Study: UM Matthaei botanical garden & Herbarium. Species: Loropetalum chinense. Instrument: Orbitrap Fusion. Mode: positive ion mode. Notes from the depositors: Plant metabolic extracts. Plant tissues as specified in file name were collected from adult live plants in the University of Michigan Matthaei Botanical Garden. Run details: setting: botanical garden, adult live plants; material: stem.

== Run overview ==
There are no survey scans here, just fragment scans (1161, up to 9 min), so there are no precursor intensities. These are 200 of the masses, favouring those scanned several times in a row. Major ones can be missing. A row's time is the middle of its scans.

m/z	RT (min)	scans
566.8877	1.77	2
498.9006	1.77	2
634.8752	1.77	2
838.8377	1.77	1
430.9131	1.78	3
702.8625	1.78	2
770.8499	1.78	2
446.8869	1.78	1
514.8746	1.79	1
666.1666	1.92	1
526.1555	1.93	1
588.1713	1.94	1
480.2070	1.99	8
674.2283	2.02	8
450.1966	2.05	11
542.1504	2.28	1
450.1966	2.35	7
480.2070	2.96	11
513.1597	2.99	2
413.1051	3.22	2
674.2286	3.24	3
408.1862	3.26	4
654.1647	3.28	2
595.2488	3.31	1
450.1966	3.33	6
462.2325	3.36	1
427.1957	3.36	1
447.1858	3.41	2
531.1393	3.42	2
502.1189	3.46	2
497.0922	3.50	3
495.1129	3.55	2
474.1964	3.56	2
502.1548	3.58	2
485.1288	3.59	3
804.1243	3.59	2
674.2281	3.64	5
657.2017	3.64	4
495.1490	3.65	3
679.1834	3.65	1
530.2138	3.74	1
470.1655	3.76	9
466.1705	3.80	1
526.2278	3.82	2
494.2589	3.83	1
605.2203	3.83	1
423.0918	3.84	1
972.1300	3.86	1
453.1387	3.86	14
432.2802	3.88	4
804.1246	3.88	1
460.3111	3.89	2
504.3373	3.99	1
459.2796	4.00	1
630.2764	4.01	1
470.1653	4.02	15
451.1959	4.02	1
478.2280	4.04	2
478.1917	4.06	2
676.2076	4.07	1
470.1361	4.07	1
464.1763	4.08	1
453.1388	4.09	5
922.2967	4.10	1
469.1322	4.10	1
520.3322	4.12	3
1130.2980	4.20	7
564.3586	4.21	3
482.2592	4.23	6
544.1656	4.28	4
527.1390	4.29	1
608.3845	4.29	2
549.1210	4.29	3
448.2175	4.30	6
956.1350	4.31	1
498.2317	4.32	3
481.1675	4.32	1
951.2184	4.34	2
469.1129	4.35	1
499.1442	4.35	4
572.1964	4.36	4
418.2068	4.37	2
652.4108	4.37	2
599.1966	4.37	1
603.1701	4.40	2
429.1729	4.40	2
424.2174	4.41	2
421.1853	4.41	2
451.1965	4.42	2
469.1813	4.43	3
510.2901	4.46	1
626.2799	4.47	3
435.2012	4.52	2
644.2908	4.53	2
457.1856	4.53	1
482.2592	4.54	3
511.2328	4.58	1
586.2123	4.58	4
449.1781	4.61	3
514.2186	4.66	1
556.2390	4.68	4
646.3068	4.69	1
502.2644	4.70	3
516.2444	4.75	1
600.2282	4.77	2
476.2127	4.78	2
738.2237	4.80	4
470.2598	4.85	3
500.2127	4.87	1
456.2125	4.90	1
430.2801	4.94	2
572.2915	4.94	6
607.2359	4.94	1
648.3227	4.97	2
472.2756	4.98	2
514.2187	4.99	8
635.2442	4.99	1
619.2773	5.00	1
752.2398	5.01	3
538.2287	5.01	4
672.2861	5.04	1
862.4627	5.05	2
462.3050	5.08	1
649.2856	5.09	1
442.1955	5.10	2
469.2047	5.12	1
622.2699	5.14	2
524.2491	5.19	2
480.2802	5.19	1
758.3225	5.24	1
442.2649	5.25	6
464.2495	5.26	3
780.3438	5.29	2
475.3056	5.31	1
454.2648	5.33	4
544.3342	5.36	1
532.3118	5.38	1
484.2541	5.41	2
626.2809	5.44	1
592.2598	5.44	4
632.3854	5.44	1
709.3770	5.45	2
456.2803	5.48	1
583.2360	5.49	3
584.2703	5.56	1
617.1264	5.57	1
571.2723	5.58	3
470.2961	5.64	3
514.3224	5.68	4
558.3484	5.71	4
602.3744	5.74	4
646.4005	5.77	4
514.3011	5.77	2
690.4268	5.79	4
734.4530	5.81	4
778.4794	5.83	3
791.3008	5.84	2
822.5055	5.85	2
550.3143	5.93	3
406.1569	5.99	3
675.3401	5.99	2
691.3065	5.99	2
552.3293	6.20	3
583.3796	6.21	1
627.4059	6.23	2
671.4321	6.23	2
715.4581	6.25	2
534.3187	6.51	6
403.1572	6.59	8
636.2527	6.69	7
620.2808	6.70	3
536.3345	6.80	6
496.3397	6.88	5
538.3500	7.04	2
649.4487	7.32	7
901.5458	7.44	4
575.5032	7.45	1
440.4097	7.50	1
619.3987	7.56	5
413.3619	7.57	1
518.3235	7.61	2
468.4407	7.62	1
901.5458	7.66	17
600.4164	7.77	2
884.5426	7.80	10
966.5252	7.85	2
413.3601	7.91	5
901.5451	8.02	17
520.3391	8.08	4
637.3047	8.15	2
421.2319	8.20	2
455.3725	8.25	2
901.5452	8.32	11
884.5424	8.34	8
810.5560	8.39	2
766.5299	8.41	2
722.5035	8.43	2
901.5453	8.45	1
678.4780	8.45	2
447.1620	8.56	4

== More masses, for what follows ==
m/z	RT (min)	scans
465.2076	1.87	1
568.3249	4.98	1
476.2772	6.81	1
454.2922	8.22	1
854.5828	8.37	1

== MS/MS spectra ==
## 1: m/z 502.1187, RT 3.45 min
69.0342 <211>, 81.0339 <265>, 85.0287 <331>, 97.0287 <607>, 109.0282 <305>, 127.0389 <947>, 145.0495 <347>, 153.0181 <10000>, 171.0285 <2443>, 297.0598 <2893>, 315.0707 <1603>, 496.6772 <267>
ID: Level 2: [3,4,5-trihydroxy-6-(3,4,5-trihydroxybenzoyl)oxyoxan-2-yl]methyl 3,4,5-trihydroxybenzoate | C20H20O14 | [M+NH4]+ | O=C(OCC1OC(OC(=O)c2cc(O)c(O)c(O)c2)C(O)C(O)C1O)c1cc(O)c(O)c(O)c1 No standard was run, so an isomer is possible. Class: Phenylpropanoids and polyketides > Tannins.
Peak assignments:
- m/z 81.0339 C5H5O+
- m/z 85.0287 C4H5O2+
- m/z 97.0287 C5H5O2+
- m/z 109.0282 C6H5O2+
- m/z 127.0389 C6H7O3+
- m/z 145.0495 C6H9O4+
- m/z 153.0181 C7H5O4+
- m/z 171.0285 C7H7O5+
- m/z 297.0598 C13H13O8+
- m/z 315.0707 C13H15O9+ (C7H9NO5 lost)

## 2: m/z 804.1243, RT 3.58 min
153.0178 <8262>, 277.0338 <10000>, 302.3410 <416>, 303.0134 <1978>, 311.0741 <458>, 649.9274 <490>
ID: Tentatively O=C(OC1OC2COC(=O)c3cc(O)c(O)c(O)c3-c3c(cc(O)c(O)c3O)C(=O)OC(C2O)C1OC(=O)c1cc(O)c(O)c(O)c1)c1cc(O)c(O)c(O)c1 or a related isomer (C34H26O22, [M+NH4]+). Class: Tannins.
Peak assignments:
- m/z 153.0178 C7H5O4+
- m/z 277.0338 C13H9O7+

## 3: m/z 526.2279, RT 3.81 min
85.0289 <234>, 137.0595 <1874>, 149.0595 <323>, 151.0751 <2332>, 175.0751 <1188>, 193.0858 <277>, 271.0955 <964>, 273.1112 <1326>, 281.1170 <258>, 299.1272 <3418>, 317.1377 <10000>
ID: Tentatively 4,7'-Epoxy-3'-methoxy-4',5,9,9'-lignanetetrol 9'-glucoside, COc1cc(C2Oc3c(O)cc(CCCO)cc3C2COC2OC(CO)C(O)C(O)C2O)ccc1O or a related isomer (C25H32O11, [M+NH4]+). Class: 2-arylbenzofuran flavonoids.
Peak assignments:
- m/z 137.0595 C8H9O2+
- m/z 151.0751 C9H11O2+
- m/z 175.0751 C11H11O2+
- m/z 299.1272 C18H19O4+
- m/z 317.1377 C18H21O5+
Possible structures for C25H32O11 [M+NH4]+ (probability):
- 0.28 4,7'-Epoxy-3'-methoxy-4',5,9,9'-lignanetetrol 9'-glucoside, COc1cc(C2Oc3c(O)cc(CCCO)cc3C2COC2OC(CO)C(O)C(O)C2O)ccc1O
- 0.04 Massonianoside D, COc1cc(C2Oc3c(O)cc(CCCO)cc3C2CO)ccc1OC1OC(CO)C(O)C(O)C1O
- 0.68 not listed

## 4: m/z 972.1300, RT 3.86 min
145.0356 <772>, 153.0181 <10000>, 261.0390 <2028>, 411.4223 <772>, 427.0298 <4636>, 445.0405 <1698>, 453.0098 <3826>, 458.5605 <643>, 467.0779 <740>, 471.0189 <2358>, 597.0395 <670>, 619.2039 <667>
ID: Tentatively O=C(OC1OC2COC(=O)c3cc(O)c(O)c(O)c3-c3c(cc(Oc4c(C(=O)O)cc(O)c(O)c4O)c(O)c3O)C(=O)OC2C(OC(=O)c2cc(O)c(O)c(O)c2)C1O)c1cc(O)c(O)c(O)c1 or a related isomer (C41H30O27, [M+NH4]+). Class: Tannins.
Peak assignments:
- m/z 153.0181 C7H5O4+
- m/z 261.0390 C13H9O6+
- m/z 427.0298 C20H11O11+
- m/z 445.0405 C20H13O12+
- m/z 471.0189 C21H11O13+

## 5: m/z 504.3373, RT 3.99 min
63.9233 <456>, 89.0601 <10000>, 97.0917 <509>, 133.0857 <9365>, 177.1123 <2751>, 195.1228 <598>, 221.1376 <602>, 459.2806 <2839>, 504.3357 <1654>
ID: Tentatively CCOCCOCCOCCOCCOCCOCCOCCOCCOCCOCCO (C22H46O11, [M+NH4]+). Class: Organooxygen compounds.
Peak assignments:
- m/z 89.0601 C4H9O2+
- m/z 133.0857 C6H13O3+
- m/z 177.1123 C8H17O4+
- m/z 195.1228 C8H19O5+
- m/z 221.1376 C10H21O5+
- m/z 459.2806 C20H43O11+ (C2H7N lost)
- m/z 504.3357 C22H50NO11+ (precursor)
Possible structures for C22H46O11 [M+NH4]+ (probability):
- 0.63 CCOCCOCCOCCOCCOCCOCCOCCOCCOCCOCCO
- 0.03 OCCOCCOCCOCCOCCCCOCCOCCOCCOCCOCCO
- 0.34 not listed

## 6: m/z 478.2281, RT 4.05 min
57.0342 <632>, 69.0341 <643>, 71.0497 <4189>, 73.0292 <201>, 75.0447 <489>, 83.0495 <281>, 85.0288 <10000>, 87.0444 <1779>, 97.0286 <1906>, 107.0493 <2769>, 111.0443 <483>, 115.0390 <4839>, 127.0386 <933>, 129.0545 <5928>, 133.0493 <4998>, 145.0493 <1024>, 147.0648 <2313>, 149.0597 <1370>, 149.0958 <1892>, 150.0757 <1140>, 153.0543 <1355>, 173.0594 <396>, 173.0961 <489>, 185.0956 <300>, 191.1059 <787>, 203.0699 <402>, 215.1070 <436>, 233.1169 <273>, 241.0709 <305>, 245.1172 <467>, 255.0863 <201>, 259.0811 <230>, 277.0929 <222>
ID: [M+NH4]+ of C21H32O11; probably CC(CCc1ccc(O)cc1)OC1OC(COC2OCC(O)(CO)C2O)C(O)C(O)C1O or a near isomer.
Peak assignments:
- m/z 57.0342 C3H5O+
- m/z 69.0341 C4H5O+
- m/z 71.0497 C4H7O+
- m/z 75.0447 C3H7O2+
- m/z 85.0288 C4H5O2+
- m/z 87.0444 C4H7O2+
- m/z 97.0286 C5H5O2+
- m/z 107.0493 C7H7O+
- m/z 111.0443 C6H7O2+
- m/z 115.0390 C5H7O3+
- m/z 127.0386 C6H7O3+
- m/z 129.0545 C6H9O3+
- m/z 133.0493 C5H9O4+
- m/z 145.0493 C6H9O4+
- m/z 147.0648 C6H11O4+
- m/z 149.0597 C9H9O2+
- m/z 149.0958 C10H13O+
- m/z 150.0757 C5H12NO4+
- m/z 153.0543 C8H9O3+
- m/z 173.0961 C12H13O+
- m/z 191.1059 C12H15O2+
- m/z 203.0699 C12H11O3+
- m/z 215.1070 C14H15O2+
- m/z 245.1172 C15H17O3+
Possible structures for C21H32O11 [M+NH4]+ (probability):
- 0.13 CC(CCc1ccc(O)cc1)OC1OC(COC2OCC(O)(CO)C2O)C(O)C(O)C1O
- 0.87 not listed

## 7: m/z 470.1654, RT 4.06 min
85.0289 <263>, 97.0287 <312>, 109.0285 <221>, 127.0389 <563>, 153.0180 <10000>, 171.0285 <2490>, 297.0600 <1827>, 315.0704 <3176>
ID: Tentatively O=C(OCC1OC(Oc2ccc(CCO)cc2)C(O)C(O)C1O)c1cc(O)c(O)c(O)c1 or a related isomer (C21H24O11, [M+NH4]+).
Peak assignments:
- m/z 127.0389 C6H7O3+
- m/z 153.0180 C7H5O4+
- m/z 171.0285 C7H7O5+
- m/z 297.0600 C13H13O8+ (C8H15NO3 lost)
- m/z 315.0704 C13H15O9+ (C8H13NO2 lost)
Possible structures for C21H24O11 [M+NH4]+ (probability):
- 0.10 6'-O-Galloylsalidroside, O=C(OCC1OC(OCCc2ccc(O)cc2)C(O)C(O)C1O)c1cc(O)c(O)c(O)c1
- 0.10 O=C(OCC1OC(Oc2ccc(CCO)cc2)C(O)C(O)C1O)c1cc(O)c(O)c(O)c1
- 0.80 not listed

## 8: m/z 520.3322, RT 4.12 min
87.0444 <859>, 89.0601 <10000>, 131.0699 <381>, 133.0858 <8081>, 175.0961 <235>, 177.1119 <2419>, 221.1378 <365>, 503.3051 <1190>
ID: [M+NH4]+, C22H46O12, OCCOCCOCCOCCOCCOCCOCCOCCOCCOCCOCCO, undecaethylene glycol [level 2]. Belongs to Organic oxygen compounds > Organooxygen compounds.
Peak assignments:
- m/z 87.0444 C4H7O2+
- m/z 89.0601 C4H9O2+
- m/z 131.0699 C6H11O3+
- m/z 133.0858 C6H13O3+
- m/z 175.0961 C8H15O4+
- m/z 177.1119 C8H17O4+
- m/z 221.1378 C10H21O5+
- m/z 503.3051 C22H47O12+ (NH3 lost)

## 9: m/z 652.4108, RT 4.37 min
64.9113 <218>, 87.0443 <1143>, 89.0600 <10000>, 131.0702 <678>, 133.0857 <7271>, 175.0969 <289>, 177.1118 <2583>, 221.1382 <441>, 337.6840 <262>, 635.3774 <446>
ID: C28H58O15, [M+NH4]+: HO-PEG14-OH or an isomer (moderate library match). OCCOCCOCCOCCOCCOCCOCCOCCOCCOCCOCCOCCOCCOCCO.
Peak assignments:
- m/z 87.0443 C4H7O2+
- m/z 89.0600 C4H9O2+
- m/z 131.0702 C6H11O3+
- m/z 133.0857 C6H13O3+
- m/z 175.0969 C8H15O4+
- m/z 177.1118 C8H17O4+
- m/z 221.1382 C10H21O5+

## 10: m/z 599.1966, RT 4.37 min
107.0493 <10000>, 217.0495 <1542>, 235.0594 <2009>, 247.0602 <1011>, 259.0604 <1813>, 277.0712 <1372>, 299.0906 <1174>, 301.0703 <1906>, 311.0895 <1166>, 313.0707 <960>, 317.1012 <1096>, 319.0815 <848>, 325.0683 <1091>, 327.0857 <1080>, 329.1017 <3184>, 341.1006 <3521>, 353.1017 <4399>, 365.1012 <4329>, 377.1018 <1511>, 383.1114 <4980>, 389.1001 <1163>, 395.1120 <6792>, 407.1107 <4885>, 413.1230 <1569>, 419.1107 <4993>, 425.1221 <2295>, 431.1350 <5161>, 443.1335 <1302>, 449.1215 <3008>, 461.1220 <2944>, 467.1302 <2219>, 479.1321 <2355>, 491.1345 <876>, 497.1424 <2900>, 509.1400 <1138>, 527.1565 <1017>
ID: [M+H]+ of C27H34O15, probably Phloretin + C-Hex, C-Hex, O=C(CCc1ccc(O)cc1)c1c(O)c(C2OC(CO)C(O)C(O)C2O)c(O)c(C2OC(CO)C(O)C(O)C2O)c1O.

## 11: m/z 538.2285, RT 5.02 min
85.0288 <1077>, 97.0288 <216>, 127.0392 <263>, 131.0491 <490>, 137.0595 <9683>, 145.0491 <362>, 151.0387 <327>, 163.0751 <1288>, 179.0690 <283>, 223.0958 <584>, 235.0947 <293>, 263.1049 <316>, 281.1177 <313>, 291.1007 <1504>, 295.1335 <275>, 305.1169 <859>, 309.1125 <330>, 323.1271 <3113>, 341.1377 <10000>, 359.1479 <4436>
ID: Tentatively Matairesinoside, COc1cc(CC2COC(=O)C2Cc2ccc(OC3OC(CO)C(O)C(O)C3O)c(OC)c2)ccc1O or a related isomer (C26H32O11, [M+NH4]+). Class: Lignan glycosides.
Peak assignments:
- m/z 85.0288 C4H5O2+
- m/z 131.0491 C9H7O+
- m/z 137.0595 C8H9O2+
- m/z 163.0751 C10H11O2+
- m/z 223.0958 C12H15O4+
- m/z 291.1007 C19H15O3+
- m/z 341.1377 C20H21O5+ (C6H15NO6 lost)
- m/z 359.1479 C20H23O6+ (C6H13NO5 lost)

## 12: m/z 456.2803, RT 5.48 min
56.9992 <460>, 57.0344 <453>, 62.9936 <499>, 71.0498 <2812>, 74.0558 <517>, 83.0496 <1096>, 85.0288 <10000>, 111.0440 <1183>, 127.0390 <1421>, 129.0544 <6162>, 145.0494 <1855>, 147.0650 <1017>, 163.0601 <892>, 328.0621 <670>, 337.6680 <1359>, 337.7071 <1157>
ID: Tentatively CCCCCCCCOC1OC(COC2OC(C)C(O)C(O)C2O)C(O)C(O)C1O or a related isomer (C20H38O10, [M+NH4]+). Class: Fatty Acyls.
Peak assignments:
- m/z 57.0344 C3H5O+
- m/z 71.0498 C4H7O+
- m/z 83.0496 C5H7O+
- m/z 85.0288 C4H5O2+
- m/z 111.0440 C6H7O2+
- m/z 127.0390 C6H7O3+
- m/z 129.0544 C6H9O3+
- m/z 145.0494 C6H9O4+
- m/z 147.0650 C6H11O4+
- m/z 163.0601 C6H11O5+
Possible structures for C20H38O10 [M+NH4]+ (probability):
- 0.16 CCCCCCCCOC1OC(COC2OC(C)C(O)C(O)C2O)C(O)C(O)C1O
- 0.05 CCCCCCCCOC1OC(CO)C(O)C(O)C1OC1OC(C)C(O)C(O)C1O
- 0.05 CCCCCCCCOC1OC(CO)C(OC2OC(C)C(O)C(O)C2O)C(O)C1O
- 0.04 CCCCCCCCOC1OC(CO)C(O)C(OC2OC(C)C(O)C(O)C2O)C1O
- 0.70 not listed

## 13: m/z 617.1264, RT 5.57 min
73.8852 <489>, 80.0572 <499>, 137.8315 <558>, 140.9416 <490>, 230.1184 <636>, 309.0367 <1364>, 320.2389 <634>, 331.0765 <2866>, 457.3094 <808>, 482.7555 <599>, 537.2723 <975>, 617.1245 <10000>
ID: Tentatively Tiliroside, O=C(C=Cc1ccc(O)cc1)OCC1OC(Oc2c(-c3ccc(O)cc3)oc3cc(O)cc(O)c3c2=O)C(O)C(O)C1O or a related isomer (C30H26O13, [M+Na]+).

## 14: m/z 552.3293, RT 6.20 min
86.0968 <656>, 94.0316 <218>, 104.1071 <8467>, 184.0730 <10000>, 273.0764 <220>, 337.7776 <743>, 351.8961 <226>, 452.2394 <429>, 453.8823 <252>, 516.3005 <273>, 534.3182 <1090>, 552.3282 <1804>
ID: A weak lead: LPC 18:2;O2, C26H50NO9P, [M+H]+.
Peak assignments:
- m/z 86.0968 C5H12N+
- m/z 104.1071 C5H14NO+
- m/z 184.0730 C5H15NO4P+
- m/z 452.2394 C20H39NO8P+ (C6H12O lost)
- m/z 534.3182 C26H49NO8P+ (H2O lost)
- m/z 552.3282 C26H51NO9P+ (precursor)

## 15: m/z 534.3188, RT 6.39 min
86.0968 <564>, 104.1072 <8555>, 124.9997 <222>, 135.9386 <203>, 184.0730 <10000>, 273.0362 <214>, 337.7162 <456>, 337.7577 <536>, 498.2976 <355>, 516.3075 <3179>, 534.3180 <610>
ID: Likely the lipid PC 18:2 (C26H48NO8P, [M+H]+).
Peak assignments:
- m/z 86.0968 C5H12N+
- m/z 104.1072 C5H14NO+
- m/z 184.0730 C5H15NO4P+
- m/z 516.3075 C26H47NO7P+ (H2O lost)
- m/z 534.3180 C26H49NO8P+ (precursor)

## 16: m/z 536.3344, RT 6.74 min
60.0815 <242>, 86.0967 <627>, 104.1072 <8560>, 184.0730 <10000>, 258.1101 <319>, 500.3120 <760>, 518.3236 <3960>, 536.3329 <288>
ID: A weak lead: LPC 18:2;O, C26H50NO8P, [M+H]+.
Peak assignments:
- m/z 86.0967 C5H12N+
- m/z 104.1072 C5H14NO+
- m/z 184.0730 C5H15NO4P+
- m/z 500.3120 C26H47NO6P+ (2 H2O lost)
- m/z 518.3236 C26H49NO7P+ (H2O lost)
- m/z 536.3329 C26H51NO8P+ (precursor)

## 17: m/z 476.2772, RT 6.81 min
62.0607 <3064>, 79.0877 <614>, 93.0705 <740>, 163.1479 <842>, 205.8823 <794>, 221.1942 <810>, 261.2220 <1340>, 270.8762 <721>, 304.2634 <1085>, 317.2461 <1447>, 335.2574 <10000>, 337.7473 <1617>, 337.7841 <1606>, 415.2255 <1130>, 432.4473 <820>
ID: Level 3: LPE 18:3 | C23H42NO7P | [M+H]+.
Peak assignments:
- m/z 62.0607 C2H8NO+
- m/z 93.0705 C7H9+
- m/z 163.1479 C12H19+
- m/z 261.2220 C18H29O+
- m/z 304.2634 C20H34NO+ (C3H9O6P lost)
- m/z 335.2574 C21H35O3+ (C2H8NO4P lost)
- m/z 415.2255 C21H36O6P+ (C2H7NO lost)

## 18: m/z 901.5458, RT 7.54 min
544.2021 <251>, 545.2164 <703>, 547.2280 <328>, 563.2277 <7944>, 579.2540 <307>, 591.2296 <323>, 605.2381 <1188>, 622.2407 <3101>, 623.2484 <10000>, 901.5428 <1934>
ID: Tentatively C=CC1=C(C)C2=NC1=CC1=NC(=C(CC)C1=CO)C=c1[nH]c3c(c1C)C(=O)C(O)(C(=O)OC)C=3C1=NC(=C2)C(C)C1CCC(=O)OCC=C(C)CCCC(C)CCCC(C)CCCC(C)C or a related isomer (C55H72N4O7, [M+H]+).
Peak assignments:
- m/z 563.2277 C33H31N4O5+
- m/z 605.2381 C35H33N4O6+
- m/z 622.2407 C35H34N4O7+•
- m/z 623.2484 C35H35N4O7+
- m/z 901.5428 C55H73N4O7+ (precursor)

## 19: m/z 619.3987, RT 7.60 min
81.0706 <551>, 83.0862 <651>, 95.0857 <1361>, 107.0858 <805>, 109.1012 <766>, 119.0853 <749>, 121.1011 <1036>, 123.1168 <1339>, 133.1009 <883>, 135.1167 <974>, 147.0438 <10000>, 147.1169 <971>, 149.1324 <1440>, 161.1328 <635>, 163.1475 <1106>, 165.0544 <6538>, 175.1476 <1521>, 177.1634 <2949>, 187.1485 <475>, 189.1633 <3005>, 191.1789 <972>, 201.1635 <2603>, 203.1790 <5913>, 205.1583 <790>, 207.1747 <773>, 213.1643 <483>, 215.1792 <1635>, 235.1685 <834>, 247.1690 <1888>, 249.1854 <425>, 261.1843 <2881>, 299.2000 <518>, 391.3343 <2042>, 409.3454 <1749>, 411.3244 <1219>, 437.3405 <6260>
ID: Tentatively 3-O-cis-Coumaroylmaslinic acid, CC1(C)CCC2(C(=O)O)CCC3(C)C(=CCC4C5(C)CC(O)C(OC(=O)C=Cc6ccc(O)cc6)C(C)(C)C5CCC43C)C2C1 or a related isomer (C39H54O6, [M+H]+). Class: Prenol lipids.
Peak assignments:
- m/z 81.0706 C6H9+
- m/z 83.0862 C6H11+
- m/z 95.0857 C7H11+
- m/z 107.0858 C8H11+
- m/z 109.1012 C8H13+
- m/z 119.0853 C9H11+
- m/z 121.1011 C9H13+
- m/z 123.1168 C9H15+
- m/z 133.1009 C10H13+
- m/z 135.1167 C10H15+
- m/z 147.0438 C9H7O2+
- m/z 147.1169 C11H15+
- m/z 149.1324 C11H17+
- m/z 161.1328 C12H17+
- m/z 163.1475 C12H19+
- m/z 165.0544 C9H9O3+
- m/z 175.1476 C13H19+
- m/z 177.1634 C13H21+
- m/z 187.1485 C14H19+
- m/z 189.1633 C14H21+
- m/z 191.1789 C14H23+
- m/z 201.1635 C15H21+
- m/z 203.1790 C15H23+
- m/z 205.1583 C14H21O+
- m/z 207.1747 C14H23O+
- m/z 213.1643 C16H21+
- m/z 215.1792 C16H23+
- m/z 235.1685 C15H23O2+
- m/z 247.1690 C16H23O2+
- m/z 249.1854 C16H25O2+
- m/z 261.1843 C17H25O2+
- m/z 299.2000 C20H27O2+
- m/z 409.3454 C29H45O+
- m/z 437.3405 C30H45O2+ (C9H10O4 lost)
Possible structures for C39H54O6 [M+H]+ (probability):
- 0.17 3-O-cis-Coumaroylmaslinic acid, CC1(C)CCC2(C(=O)O)CCC3(C)C(=CCC4C5(C)CC(O)C(OC(=O)C=Cc6ccc(O)cc6)C(C)(C)C5CCC43C)C2C1
- 0.09 CC1CCC2(C(=O)O)CCC3(C)C(=CCC4C5(C)CC(O)C(OC(=O)C=Cc6ccc(O)cc6)C(C)(C)C5CCC43C)C2C1C
- 0.74 not listed

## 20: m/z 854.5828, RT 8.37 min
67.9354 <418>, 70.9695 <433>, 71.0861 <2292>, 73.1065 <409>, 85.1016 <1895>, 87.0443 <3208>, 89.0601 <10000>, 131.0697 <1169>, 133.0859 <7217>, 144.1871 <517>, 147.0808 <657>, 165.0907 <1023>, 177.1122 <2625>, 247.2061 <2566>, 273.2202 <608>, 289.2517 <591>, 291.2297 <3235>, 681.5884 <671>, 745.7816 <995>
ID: Tentatively CCCCCCCCCc1ccc(OCCOCCOCCOCCOCCOCCOCCOCCOCCOCCOCCOCCOCCOCCO)cc1 or a related isomer (C43H80O15, [M+NH4]+).
Peak assignments:
- m/z 71.0861 C5H11+
- m/z 85.1016 C6H13+
- m/z 87.0443 C4H7O2+
- m/z 89.0601 C4H9O2+
- m/z 131.0697 C6H11O3+
- m/z 133.0859 C6H13O3+
- m/z 147.0808 C10H11O+
- m/z 165.0907 C10H13O2+
- m/z 177.1122 C8H17O4+
- m/z 247.2061 C17H27O+
- m/z 289.2517 C20H33O+
Possible structures for C43H80O15 [M+NH4]+ (probability):
- 0.33 CCCCCCCCCc1ccc(OCCOCCOCCOCCOCCOCCOCCOCCOCCOCCOCCOCCOCCOCCO)cc1
- 0.06 CCC(C)CCC(CC)c1ccc(OCCOCCOCCOCCOCCOCCOCCOCCOCCOCCOCCOCCOCCOCCO)cc1
- 0.04 CCCCCCC(C)(C)c1ccc(OCCOCCOCCOCCOCCOCCOCCOCCOCCOCCOCCOCCOCCOCCO)cc1
- 0.57 not listed

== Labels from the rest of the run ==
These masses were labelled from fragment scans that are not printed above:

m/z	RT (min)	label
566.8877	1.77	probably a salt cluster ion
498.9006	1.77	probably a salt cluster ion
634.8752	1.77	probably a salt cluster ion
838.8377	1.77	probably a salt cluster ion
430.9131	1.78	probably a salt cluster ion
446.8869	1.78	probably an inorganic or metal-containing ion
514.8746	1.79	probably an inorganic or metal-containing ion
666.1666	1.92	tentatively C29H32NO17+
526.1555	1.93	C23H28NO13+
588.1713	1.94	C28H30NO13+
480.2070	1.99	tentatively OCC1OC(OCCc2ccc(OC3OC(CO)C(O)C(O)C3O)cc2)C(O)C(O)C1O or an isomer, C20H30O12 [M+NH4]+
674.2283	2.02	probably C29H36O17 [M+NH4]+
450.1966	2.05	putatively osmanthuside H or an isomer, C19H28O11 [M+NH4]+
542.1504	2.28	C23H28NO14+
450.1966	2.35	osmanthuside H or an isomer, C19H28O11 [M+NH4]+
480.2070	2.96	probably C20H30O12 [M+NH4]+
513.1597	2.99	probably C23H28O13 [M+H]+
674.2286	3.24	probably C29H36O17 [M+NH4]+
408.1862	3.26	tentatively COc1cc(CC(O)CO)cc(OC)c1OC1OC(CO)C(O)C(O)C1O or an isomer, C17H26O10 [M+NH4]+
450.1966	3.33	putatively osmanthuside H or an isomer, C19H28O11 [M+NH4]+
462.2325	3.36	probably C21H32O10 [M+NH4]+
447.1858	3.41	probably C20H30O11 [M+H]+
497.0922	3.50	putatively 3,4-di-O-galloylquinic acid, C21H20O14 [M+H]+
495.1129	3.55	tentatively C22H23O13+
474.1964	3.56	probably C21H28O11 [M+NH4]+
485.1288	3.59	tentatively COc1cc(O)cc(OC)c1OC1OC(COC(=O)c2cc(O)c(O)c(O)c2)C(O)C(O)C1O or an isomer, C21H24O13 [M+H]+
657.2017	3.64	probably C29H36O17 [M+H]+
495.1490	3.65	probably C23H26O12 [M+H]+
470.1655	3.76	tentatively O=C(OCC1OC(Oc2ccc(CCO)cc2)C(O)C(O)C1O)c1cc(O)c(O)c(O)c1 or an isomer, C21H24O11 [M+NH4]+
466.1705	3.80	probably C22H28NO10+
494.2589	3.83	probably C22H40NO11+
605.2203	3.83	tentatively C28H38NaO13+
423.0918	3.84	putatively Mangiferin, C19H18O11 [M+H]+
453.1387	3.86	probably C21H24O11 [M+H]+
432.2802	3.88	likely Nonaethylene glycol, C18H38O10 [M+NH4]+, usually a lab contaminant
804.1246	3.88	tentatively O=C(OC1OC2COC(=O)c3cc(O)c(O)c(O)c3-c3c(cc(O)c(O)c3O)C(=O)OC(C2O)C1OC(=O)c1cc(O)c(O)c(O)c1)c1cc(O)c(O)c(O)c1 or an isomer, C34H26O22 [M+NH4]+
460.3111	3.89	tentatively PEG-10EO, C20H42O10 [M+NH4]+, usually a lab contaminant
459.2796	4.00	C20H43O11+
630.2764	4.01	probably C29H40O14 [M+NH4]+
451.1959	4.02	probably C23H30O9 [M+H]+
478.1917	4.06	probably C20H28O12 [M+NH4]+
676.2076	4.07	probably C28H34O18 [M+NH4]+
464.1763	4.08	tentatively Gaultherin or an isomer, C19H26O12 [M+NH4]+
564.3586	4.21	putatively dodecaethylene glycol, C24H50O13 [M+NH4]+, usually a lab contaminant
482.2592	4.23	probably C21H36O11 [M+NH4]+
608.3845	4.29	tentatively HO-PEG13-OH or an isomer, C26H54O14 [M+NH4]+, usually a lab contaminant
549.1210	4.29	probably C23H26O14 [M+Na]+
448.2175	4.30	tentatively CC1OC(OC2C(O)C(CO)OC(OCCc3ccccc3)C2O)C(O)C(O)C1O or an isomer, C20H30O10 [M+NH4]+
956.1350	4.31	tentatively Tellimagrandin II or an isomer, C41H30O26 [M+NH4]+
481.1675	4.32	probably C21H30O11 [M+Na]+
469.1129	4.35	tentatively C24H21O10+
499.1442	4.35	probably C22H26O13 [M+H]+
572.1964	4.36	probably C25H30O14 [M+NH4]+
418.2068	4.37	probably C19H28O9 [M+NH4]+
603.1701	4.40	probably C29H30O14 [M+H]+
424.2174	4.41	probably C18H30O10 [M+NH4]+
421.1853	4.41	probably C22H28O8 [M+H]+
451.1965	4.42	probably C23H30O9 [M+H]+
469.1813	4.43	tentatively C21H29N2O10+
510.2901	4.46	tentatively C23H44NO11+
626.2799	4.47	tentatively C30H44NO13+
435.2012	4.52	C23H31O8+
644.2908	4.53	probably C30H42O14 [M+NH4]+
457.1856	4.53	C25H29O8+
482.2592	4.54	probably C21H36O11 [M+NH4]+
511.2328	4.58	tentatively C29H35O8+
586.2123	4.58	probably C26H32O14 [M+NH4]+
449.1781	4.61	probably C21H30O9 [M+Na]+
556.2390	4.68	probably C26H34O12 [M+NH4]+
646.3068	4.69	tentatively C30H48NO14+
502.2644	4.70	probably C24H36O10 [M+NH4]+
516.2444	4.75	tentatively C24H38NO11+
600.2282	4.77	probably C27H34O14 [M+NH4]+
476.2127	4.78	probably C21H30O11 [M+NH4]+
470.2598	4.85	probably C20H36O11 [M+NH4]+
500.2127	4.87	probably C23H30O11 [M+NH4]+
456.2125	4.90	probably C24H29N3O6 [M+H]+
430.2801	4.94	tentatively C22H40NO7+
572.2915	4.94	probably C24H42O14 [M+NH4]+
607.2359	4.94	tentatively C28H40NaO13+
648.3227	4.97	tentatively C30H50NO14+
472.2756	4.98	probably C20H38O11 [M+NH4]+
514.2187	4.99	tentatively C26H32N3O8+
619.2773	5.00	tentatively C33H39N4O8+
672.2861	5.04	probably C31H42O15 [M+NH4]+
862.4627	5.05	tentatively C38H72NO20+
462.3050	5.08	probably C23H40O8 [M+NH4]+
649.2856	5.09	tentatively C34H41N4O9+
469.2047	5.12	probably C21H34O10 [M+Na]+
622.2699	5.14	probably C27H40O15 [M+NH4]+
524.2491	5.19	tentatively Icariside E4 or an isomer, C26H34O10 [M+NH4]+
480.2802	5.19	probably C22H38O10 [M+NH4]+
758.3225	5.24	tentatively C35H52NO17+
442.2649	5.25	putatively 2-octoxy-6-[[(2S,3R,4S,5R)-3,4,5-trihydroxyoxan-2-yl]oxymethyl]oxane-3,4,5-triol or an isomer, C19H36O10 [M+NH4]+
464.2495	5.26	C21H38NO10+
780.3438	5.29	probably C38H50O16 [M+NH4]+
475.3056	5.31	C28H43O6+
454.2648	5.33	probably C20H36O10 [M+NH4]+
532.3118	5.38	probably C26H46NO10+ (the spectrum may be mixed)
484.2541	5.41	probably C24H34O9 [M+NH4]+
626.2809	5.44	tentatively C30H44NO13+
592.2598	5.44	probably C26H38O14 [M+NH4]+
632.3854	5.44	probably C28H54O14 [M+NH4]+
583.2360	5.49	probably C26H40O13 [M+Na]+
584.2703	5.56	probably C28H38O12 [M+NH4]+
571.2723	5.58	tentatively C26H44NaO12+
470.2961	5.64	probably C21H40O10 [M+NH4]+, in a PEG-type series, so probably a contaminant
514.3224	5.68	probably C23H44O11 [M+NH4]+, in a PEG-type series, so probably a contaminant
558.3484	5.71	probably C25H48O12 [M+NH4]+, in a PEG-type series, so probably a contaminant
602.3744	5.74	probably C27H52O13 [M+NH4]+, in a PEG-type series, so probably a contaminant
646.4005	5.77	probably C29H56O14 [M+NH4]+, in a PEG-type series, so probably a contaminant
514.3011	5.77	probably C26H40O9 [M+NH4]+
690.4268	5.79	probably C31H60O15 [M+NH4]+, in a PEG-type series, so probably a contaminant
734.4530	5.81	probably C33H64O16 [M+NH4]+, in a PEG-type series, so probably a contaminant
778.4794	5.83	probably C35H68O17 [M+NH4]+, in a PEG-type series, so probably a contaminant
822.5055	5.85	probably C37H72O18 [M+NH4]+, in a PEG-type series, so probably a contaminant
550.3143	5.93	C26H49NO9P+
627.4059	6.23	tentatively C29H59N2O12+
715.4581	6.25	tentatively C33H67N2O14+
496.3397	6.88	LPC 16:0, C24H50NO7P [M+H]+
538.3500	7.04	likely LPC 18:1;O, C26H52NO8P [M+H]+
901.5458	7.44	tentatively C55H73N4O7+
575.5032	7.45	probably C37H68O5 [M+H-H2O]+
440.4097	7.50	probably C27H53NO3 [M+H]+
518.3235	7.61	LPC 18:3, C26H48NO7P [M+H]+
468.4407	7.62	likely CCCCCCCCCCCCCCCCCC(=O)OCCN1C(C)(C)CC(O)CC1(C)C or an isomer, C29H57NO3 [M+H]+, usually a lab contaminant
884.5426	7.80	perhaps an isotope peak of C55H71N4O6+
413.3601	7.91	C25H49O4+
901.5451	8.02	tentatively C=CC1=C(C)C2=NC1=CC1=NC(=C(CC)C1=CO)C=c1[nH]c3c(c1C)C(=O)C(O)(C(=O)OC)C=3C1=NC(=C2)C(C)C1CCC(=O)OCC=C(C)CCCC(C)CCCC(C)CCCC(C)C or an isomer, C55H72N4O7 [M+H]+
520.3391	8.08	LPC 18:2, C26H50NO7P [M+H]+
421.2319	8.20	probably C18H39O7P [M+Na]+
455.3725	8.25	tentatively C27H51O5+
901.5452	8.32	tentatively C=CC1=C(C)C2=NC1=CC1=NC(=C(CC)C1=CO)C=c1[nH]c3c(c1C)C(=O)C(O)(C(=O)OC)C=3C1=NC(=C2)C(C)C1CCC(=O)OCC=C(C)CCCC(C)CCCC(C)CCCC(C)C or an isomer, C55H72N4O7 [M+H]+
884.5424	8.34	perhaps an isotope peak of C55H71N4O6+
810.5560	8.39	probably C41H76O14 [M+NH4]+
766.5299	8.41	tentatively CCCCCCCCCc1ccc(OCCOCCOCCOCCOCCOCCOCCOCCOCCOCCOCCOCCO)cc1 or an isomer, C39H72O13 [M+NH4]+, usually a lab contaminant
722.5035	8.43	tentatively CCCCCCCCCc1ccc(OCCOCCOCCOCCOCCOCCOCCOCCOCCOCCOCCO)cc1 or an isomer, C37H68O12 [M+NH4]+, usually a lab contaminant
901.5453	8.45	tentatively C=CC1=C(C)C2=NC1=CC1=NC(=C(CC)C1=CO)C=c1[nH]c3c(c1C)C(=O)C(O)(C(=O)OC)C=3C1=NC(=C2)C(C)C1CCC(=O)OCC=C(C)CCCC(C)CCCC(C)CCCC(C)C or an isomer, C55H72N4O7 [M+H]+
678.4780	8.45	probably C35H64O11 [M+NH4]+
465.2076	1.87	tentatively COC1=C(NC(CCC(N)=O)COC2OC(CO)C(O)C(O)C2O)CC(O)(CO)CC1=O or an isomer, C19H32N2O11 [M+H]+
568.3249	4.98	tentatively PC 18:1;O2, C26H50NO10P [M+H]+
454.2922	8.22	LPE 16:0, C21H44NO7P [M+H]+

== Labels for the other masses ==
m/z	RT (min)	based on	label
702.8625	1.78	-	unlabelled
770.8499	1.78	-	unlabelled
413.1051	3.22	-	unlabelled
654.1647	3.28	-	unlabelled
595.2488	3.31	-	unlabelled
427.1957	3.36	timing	probably [M+H-H2O]+ of the molecule that gives 462.2325 (C21H32O10)
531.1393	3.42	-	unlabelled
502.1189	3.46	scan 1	putatively [3,4,5-trihydroxy-6-(3,4,5-trihydroxybenzoyl)oxyoxan-2-yl]methyl 3,4,5-trihydroxybenzoate or an isomer, C20H20O14 [M+NH4]+
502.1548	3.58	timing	probably [M+NH4]+ of the molecule that gives 485.1288 (C21H24O13)
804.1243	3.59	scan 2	tentatively O=C(OC1OC2COC(=O)c3cc(O)c(O)c(O)c3-c3c(cc(O)c(O)c3O)C(=O)OC(C2O)C1OC(=O)c1cc(O)c(O)c(O)c1)c1cc(O)c(O)c(O)c1 or an isomer, C34H26O22 [M+NH4]+
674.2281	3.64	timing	probably [M+NH4]+ of the molecule that gives 657.2017 (C29H36O17)
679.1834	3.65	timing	probably [M+Na]+ of the molecule that gives 657.2017 (C29H36O17)
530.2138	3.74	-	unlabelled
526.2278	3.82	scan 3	tentatively 4,7'-Epoxy-3'-methoxy-4',5,9,9'-lignanetetrol 9'-glucoside or an isomer, C25H32O11 [M+NH4]+
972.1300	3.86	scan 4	tentatively O=C(OC1OC2COC(=O)c3cc(O)c(O)c(O)c3-c3c(cc(Oc4c(C(=O)O)cc(O)c(O)c4O)c(O)c3O)C(=O)OC2C(OC(=O)c2cc(O)c(O)c(O)c2)C1O)c1cc(O)c(O)c(O)c1 or an isomer, C41H30O27 [M+NH4]+
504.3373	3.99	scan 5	tentatively CCOCCOCCOCCOCCOCCOCCOCCOCCOCCOCCO, C22H46O11 [M+NH4]+, usually a lab contaminant
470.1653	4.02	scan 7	tentatively O=C(OCC1OC(Oc2ccc(CCO)cc2)C(O)C(O)C1O)c1cc(O)c(O)c(O)c1 or an isomer, C21H24O11 [M+NH4]+
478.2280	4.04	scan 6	likely CC(CCc1ccc(O)cc1)OC1OC(COC2OCC(O)(CO)C2O)C(O)C(O)C1O or an isomer, C21H32O11 [M+NH4]+
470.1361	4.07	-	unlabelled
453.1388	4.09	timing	probably [M+H]+ of the molecule that gives 470.1653 (C21H24O11)
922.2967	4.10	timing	probably [2M+NH4]+ of the molecule that gives 470.1653 (C21H24O11)
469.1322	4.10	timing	probably [M+Na]+ of the molecule that gives 464.1763 (tentatively Gaultherin or an isomer)
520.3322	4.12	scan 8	putatively undecaethylene glycol, C22H46O12 [M+NH4]+, usually a lab contaminant
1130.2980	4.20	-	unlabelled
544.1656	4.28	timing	probably [M+NH4]+ of the molecule that gives 549.1210 (C23H26O14)
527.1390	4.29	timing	probably [M+H]+ of the molecule that gives 549.1210 (C23H26O14)
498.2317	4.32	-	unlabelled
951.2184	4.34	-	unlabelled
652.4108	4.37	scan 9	tentatively HO-PEG14-OH or an isomer, C28H58O15 [M+NH4]+, usually a lab contaminant
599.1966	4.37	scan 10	likely Phloretin + C-Hex, C-Hex, C27H34O15 [M+H]+
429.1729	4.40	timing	probably [M+Na]+ of the molecule that gives 424.2174 (C18H30O10)
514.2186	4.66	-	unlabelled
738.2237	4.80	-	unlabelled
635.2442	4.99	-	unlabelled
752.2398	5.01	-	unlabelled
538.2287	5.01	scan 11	tentatively Matairesinoside or an isomer, C26H32O11 [M+NH4]+
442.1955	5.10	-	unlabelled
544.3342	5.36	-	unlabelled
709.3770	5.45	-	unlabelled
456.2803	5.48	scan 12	tentatively CCCCCCCCOC1OC(COC2OC(C)C(O)C(O)C2O)C(O)C(O)C1O or an isomer, C20H38O10 [M+NH4]+
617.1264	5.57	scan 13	tentatively Tiliroside or an isomer, C30H26O13 [M+Na]+
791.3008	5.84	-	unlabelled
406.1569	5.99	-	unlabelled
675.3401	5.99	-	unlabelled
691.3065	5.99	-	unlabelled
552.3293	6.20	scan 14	tentatively LPC 18:2;O2, C26H50NO9P [M+H]+
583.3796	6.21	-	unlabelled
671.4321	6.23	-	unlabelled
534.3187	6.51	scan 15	likely PC 18:2, C26H48NO8P [M+H]+
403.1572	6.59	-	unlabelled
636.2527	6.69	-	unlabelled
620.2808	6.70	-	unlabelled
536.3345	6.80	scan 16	tentatively LPC 18:2;O, C26H50NO8P [M+H]+
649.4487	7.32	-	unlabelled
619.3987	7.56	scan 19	tentatively 3-O-cis-Coumaroylmaslinic acid or an isomer, C39H54O6 [M+H]+
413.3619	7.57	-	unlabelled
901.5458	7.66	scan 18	tentatively C=CC1=C(C)C2=NC1=CC1=NC(=C(CC)C1=CO)C=c1[nH]c3c(c1C)C(=O)C(O)(C(=O)OC)C=3C1=NC(=C2)C(C)C1CCC(=O)OCC=C(C)CCCC(C)CCCC(C)CCCC(C)C or an isomer, C55H72N4O7 [M+H]+
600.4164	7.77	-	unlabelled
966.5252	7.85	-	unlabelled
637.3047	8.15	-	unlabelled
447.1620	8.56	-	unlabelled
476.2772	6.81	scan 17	LPE 18:3, C23H42NO7P [M+H]+
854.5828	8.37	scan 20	tentatively CCCCCCCCCc1ccc(OCCOCCOCCOCCOCCOCCOCCOCCOCCOCCOCCOCCOCCOCCO)cc1 or an isomer, C43H80O15 [M+NH4]+, usually a lab contaminant

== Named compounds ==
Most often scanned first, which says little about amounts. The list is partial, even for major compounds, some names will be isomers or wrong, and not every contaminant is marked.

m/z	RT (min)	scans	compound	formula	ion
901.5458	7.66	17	tentatively C=CC1=C(C)C2=NC1=CC1=NC(=C(CC)C1=CO)C=c1[nH]c3c(c1C)C(=O)C(O)(C(=O)OC)C=3C1=NC(=C2)C(C)C1CCC(=O)OCC=C(C)CCCC(C)CCCC(C)CCCC(C)C or an isomer	C55H72N4O7	[M+H]+
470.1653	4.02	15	tentatively O=C(OCC1OC(Oc2ccc(CCO)cc2)C(O)C(O)C1O)c1cc(O)c(O)c(O)c1 or an isomer	C21H24O11	[M+NH4]+
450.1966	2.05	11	putatively osmanthuside H or an isomer	C19H28O11	[M+NH4]+
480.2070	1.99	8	tentatively OCC1OC(OCCc2ccc(OC3OC(CO)C(O)C(O)C3O)cc2)C(O)C(O)C1O or an isomer	C20H30O12	[M+NH4]+
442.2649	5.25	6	putatively 2-octoxy-6-[[(2S,3R,4S,5R)-3,4,5-trihydroxyoxan-2-yl]oxymethyl]oxane-3,4,5-triol or an isomer	C19H36O10	[M+NH4]+
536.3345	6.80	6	tentatively LPC 18:2;O	C26H50NO8P	[M+H]+
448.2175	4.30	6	tentatively CC1OC(OC2C(O)C(CO)OC(OCCc3ccccc3)C2O)C(O)C(O)C1O or an isomer	C20H30O10	[M+NH4]+
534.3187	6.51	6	likely PC 18:2	C26H48NO8P	[M+H]+
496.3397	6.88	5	LPC 16:0	C24H50NO7P	[M+H]+
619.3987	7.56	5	tentatively 3-O-cis-Coumaroylmaslinic acid or an isomer	C39H54O6	[M+H]+
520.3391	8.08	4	LPC 18:2	C26H50NO7P	[M+H]+
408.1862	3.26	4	tentatively COc1cc(CC(O)CO)cc(OC)c1OC1OC(CO)C(O)C(O)C1O or an isomer	C17H26O10	[M+NH4]+
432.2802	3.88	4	likely Nonaethylene glycol, usually a lab contaminant	C18H38O10	[M+NH4]+
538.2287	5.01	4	tentatively Matairesinoside or an isomer	C26H32O11	[M+NH4]+
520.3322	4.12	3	putatively undecaethylene glycol, usually a lab contaminant	C22H46O12	[M+NH4]+
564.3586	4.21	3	putatively dodecaethylene glycol, usually a lab contaminant	C24H50O13	[M+NH4]+
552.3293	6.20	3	tentatively LPC 18:2;O2	C26H50NO9P	[M+H]+
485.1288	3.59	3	tentatively COc1cc(O)cc(OC)c1OC1OC(COC(=O)c2cc(O)c(O)c(O)c2)C(O)C(O)C1O or an isomer	C21H24O13	[M+H]+
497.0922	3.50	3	putatively 3,4-di-O-galloylquinic acid	C21H20O14	[M+H]+
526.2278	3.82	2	tentatively 4,7'-Epoxy-3'-methoxy-4',5,9,9'-lignanetetrol 9'-glucoside or an isomer	C25H32O11	[M+NH4]+
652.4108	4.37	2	tentatively HO-PEG14-OH or an isomer, usually a lab contaminant	C28H58O15	[M+NH4]+
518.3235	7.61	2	LPC 18:3	C26H48NO7P	[M+H]+
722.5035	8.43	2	tentatively CCCCCCCCCc1ccc(OCCOCCOCCOCCOCCOCCOCCOCCOCCOCCOCCO)cc1 or an isomer, usually a lab contaminant	C37H68O12	[M+NH4]+
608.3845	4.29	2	tentatively HO-PEG13-OH or an isomer, usually a lab contaminant	C26H54O14	[M+NH4]+
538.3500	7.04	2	likely LPC 18:1;O	C26H52NO8P	[M+H]+
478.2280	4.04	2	likely CC(CCc1ccc(O)cc1)OC1OC(COC2OCC(O)(CO)C2O)C(O)C(O)C1O or an isomer	C21H32O11	[M+NH4]+
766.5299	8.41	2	tentatively CCCCCCCCCc1ccc(OCCOCCOCCOCCOCCOCCOCCOCCOCCOCCOCCOCCO)cc1 or an isomer, usually a lab contaminant	C39H72O13	[M+NH4]+
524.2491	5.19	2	tentatively Icariside E4 or an isomer	C26H34O10	[M+NH4]+
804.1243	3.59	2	tentatively O=C(OC1OC2COC(=O)c3cc(O)c(O)c(O)c3-c3c(cc(O)c(O)c3O)C(=O)OC(C2O)C1OC(=O)c1cc(O)c(O)c(O)c1)c1cc(O)c(O)c(O)c1 or an isomer	C34H26O22	[M+NH4]+
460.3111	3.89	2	tentatively PEG-10EO, usually a lab contaminant	C20H42O10	[M+NH4]+
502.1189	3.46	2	putatively [3,4,5-trihydroxy-6-(3,4,5-trihydroxybenzoyl)oxyoxan-2-yl]methyl 3,4,5-trihydroxybenzoate or an isomer	C20H20O14	[M+NH4]+
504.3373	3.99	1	tentatively CCOCCOCCOCCOCCOCCOCCOCCOCCOCCOCCO, usually a lab contaminant	C22H46O11	[M+NH4]+
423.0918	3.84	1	putatively Mangiferin	C19H18O11	[M+H]+
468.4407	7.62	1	likely CCCCCCCCCCCCCCCCCC(=O)OCCN1C(C)(C)CC(O)CC1(C)C or an isomer, usually a lab contaminant	C29H57NO3	[M+H]+
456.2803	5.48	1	tentatively CCCCCCCCOC1OC(COC2OC(C)C(O)C(O)C2O)C(O)C(O)C1O or an isomer	C20H38O10	[M+NH4]+
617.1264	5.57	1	tentatively Tiliroside or an isomer	C30H26O13	[M+Na]+
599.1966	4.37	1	likely Phloretin + C-Hex, C-Hex	C27H34O15	[M+H]+
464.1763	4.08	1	tentatively Gaultherin or an isomer	C19H26O12	[M+NH4]+
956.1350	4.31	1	tentatively Tellimagrandin II or an isomer	C41H30O26	[M+NH4]+
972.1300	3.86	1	tentatively O=C(OC1OC2COC(=O)c3cc(O)c(O)c(O)c3-c3c(cc(Oc4c(C(=O)O)cc(O)c(O)c4O)c(O)c3O)C(=O)OC2C(OC(=O)c2cc(O)c(O)c(O)c2)C1O)c1cc(O)c(O)c(O)c1 or an isomer	C41H30O27	[M+NH4]+
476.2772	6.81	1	LPE 18:3	C23H42NO7P	[M+H]+
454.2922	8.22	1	LPE 16:0	C21H44NO7P	[M+H]+
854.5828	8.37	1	tentatively CCCCCCCCCc1ccc(OCCOCCOCCOCCOCCOCCOCCOCCOCCOCCOCCOCCOCCOCCO)cc1 or an isomer, usually a lab contaminant	C43H80O15	[M+NH4]+
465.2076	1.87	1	tentatively COC1=C(NC(CCC(N)=O)COC2OC(CO)C(O)C(O)C2O)CC(O)(CO)CC1=O or an isomer	C19H32N2O11	[M+H]+
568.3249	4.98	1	tentatively PC 18:1;O2	C26H50NO10P	[M+H]+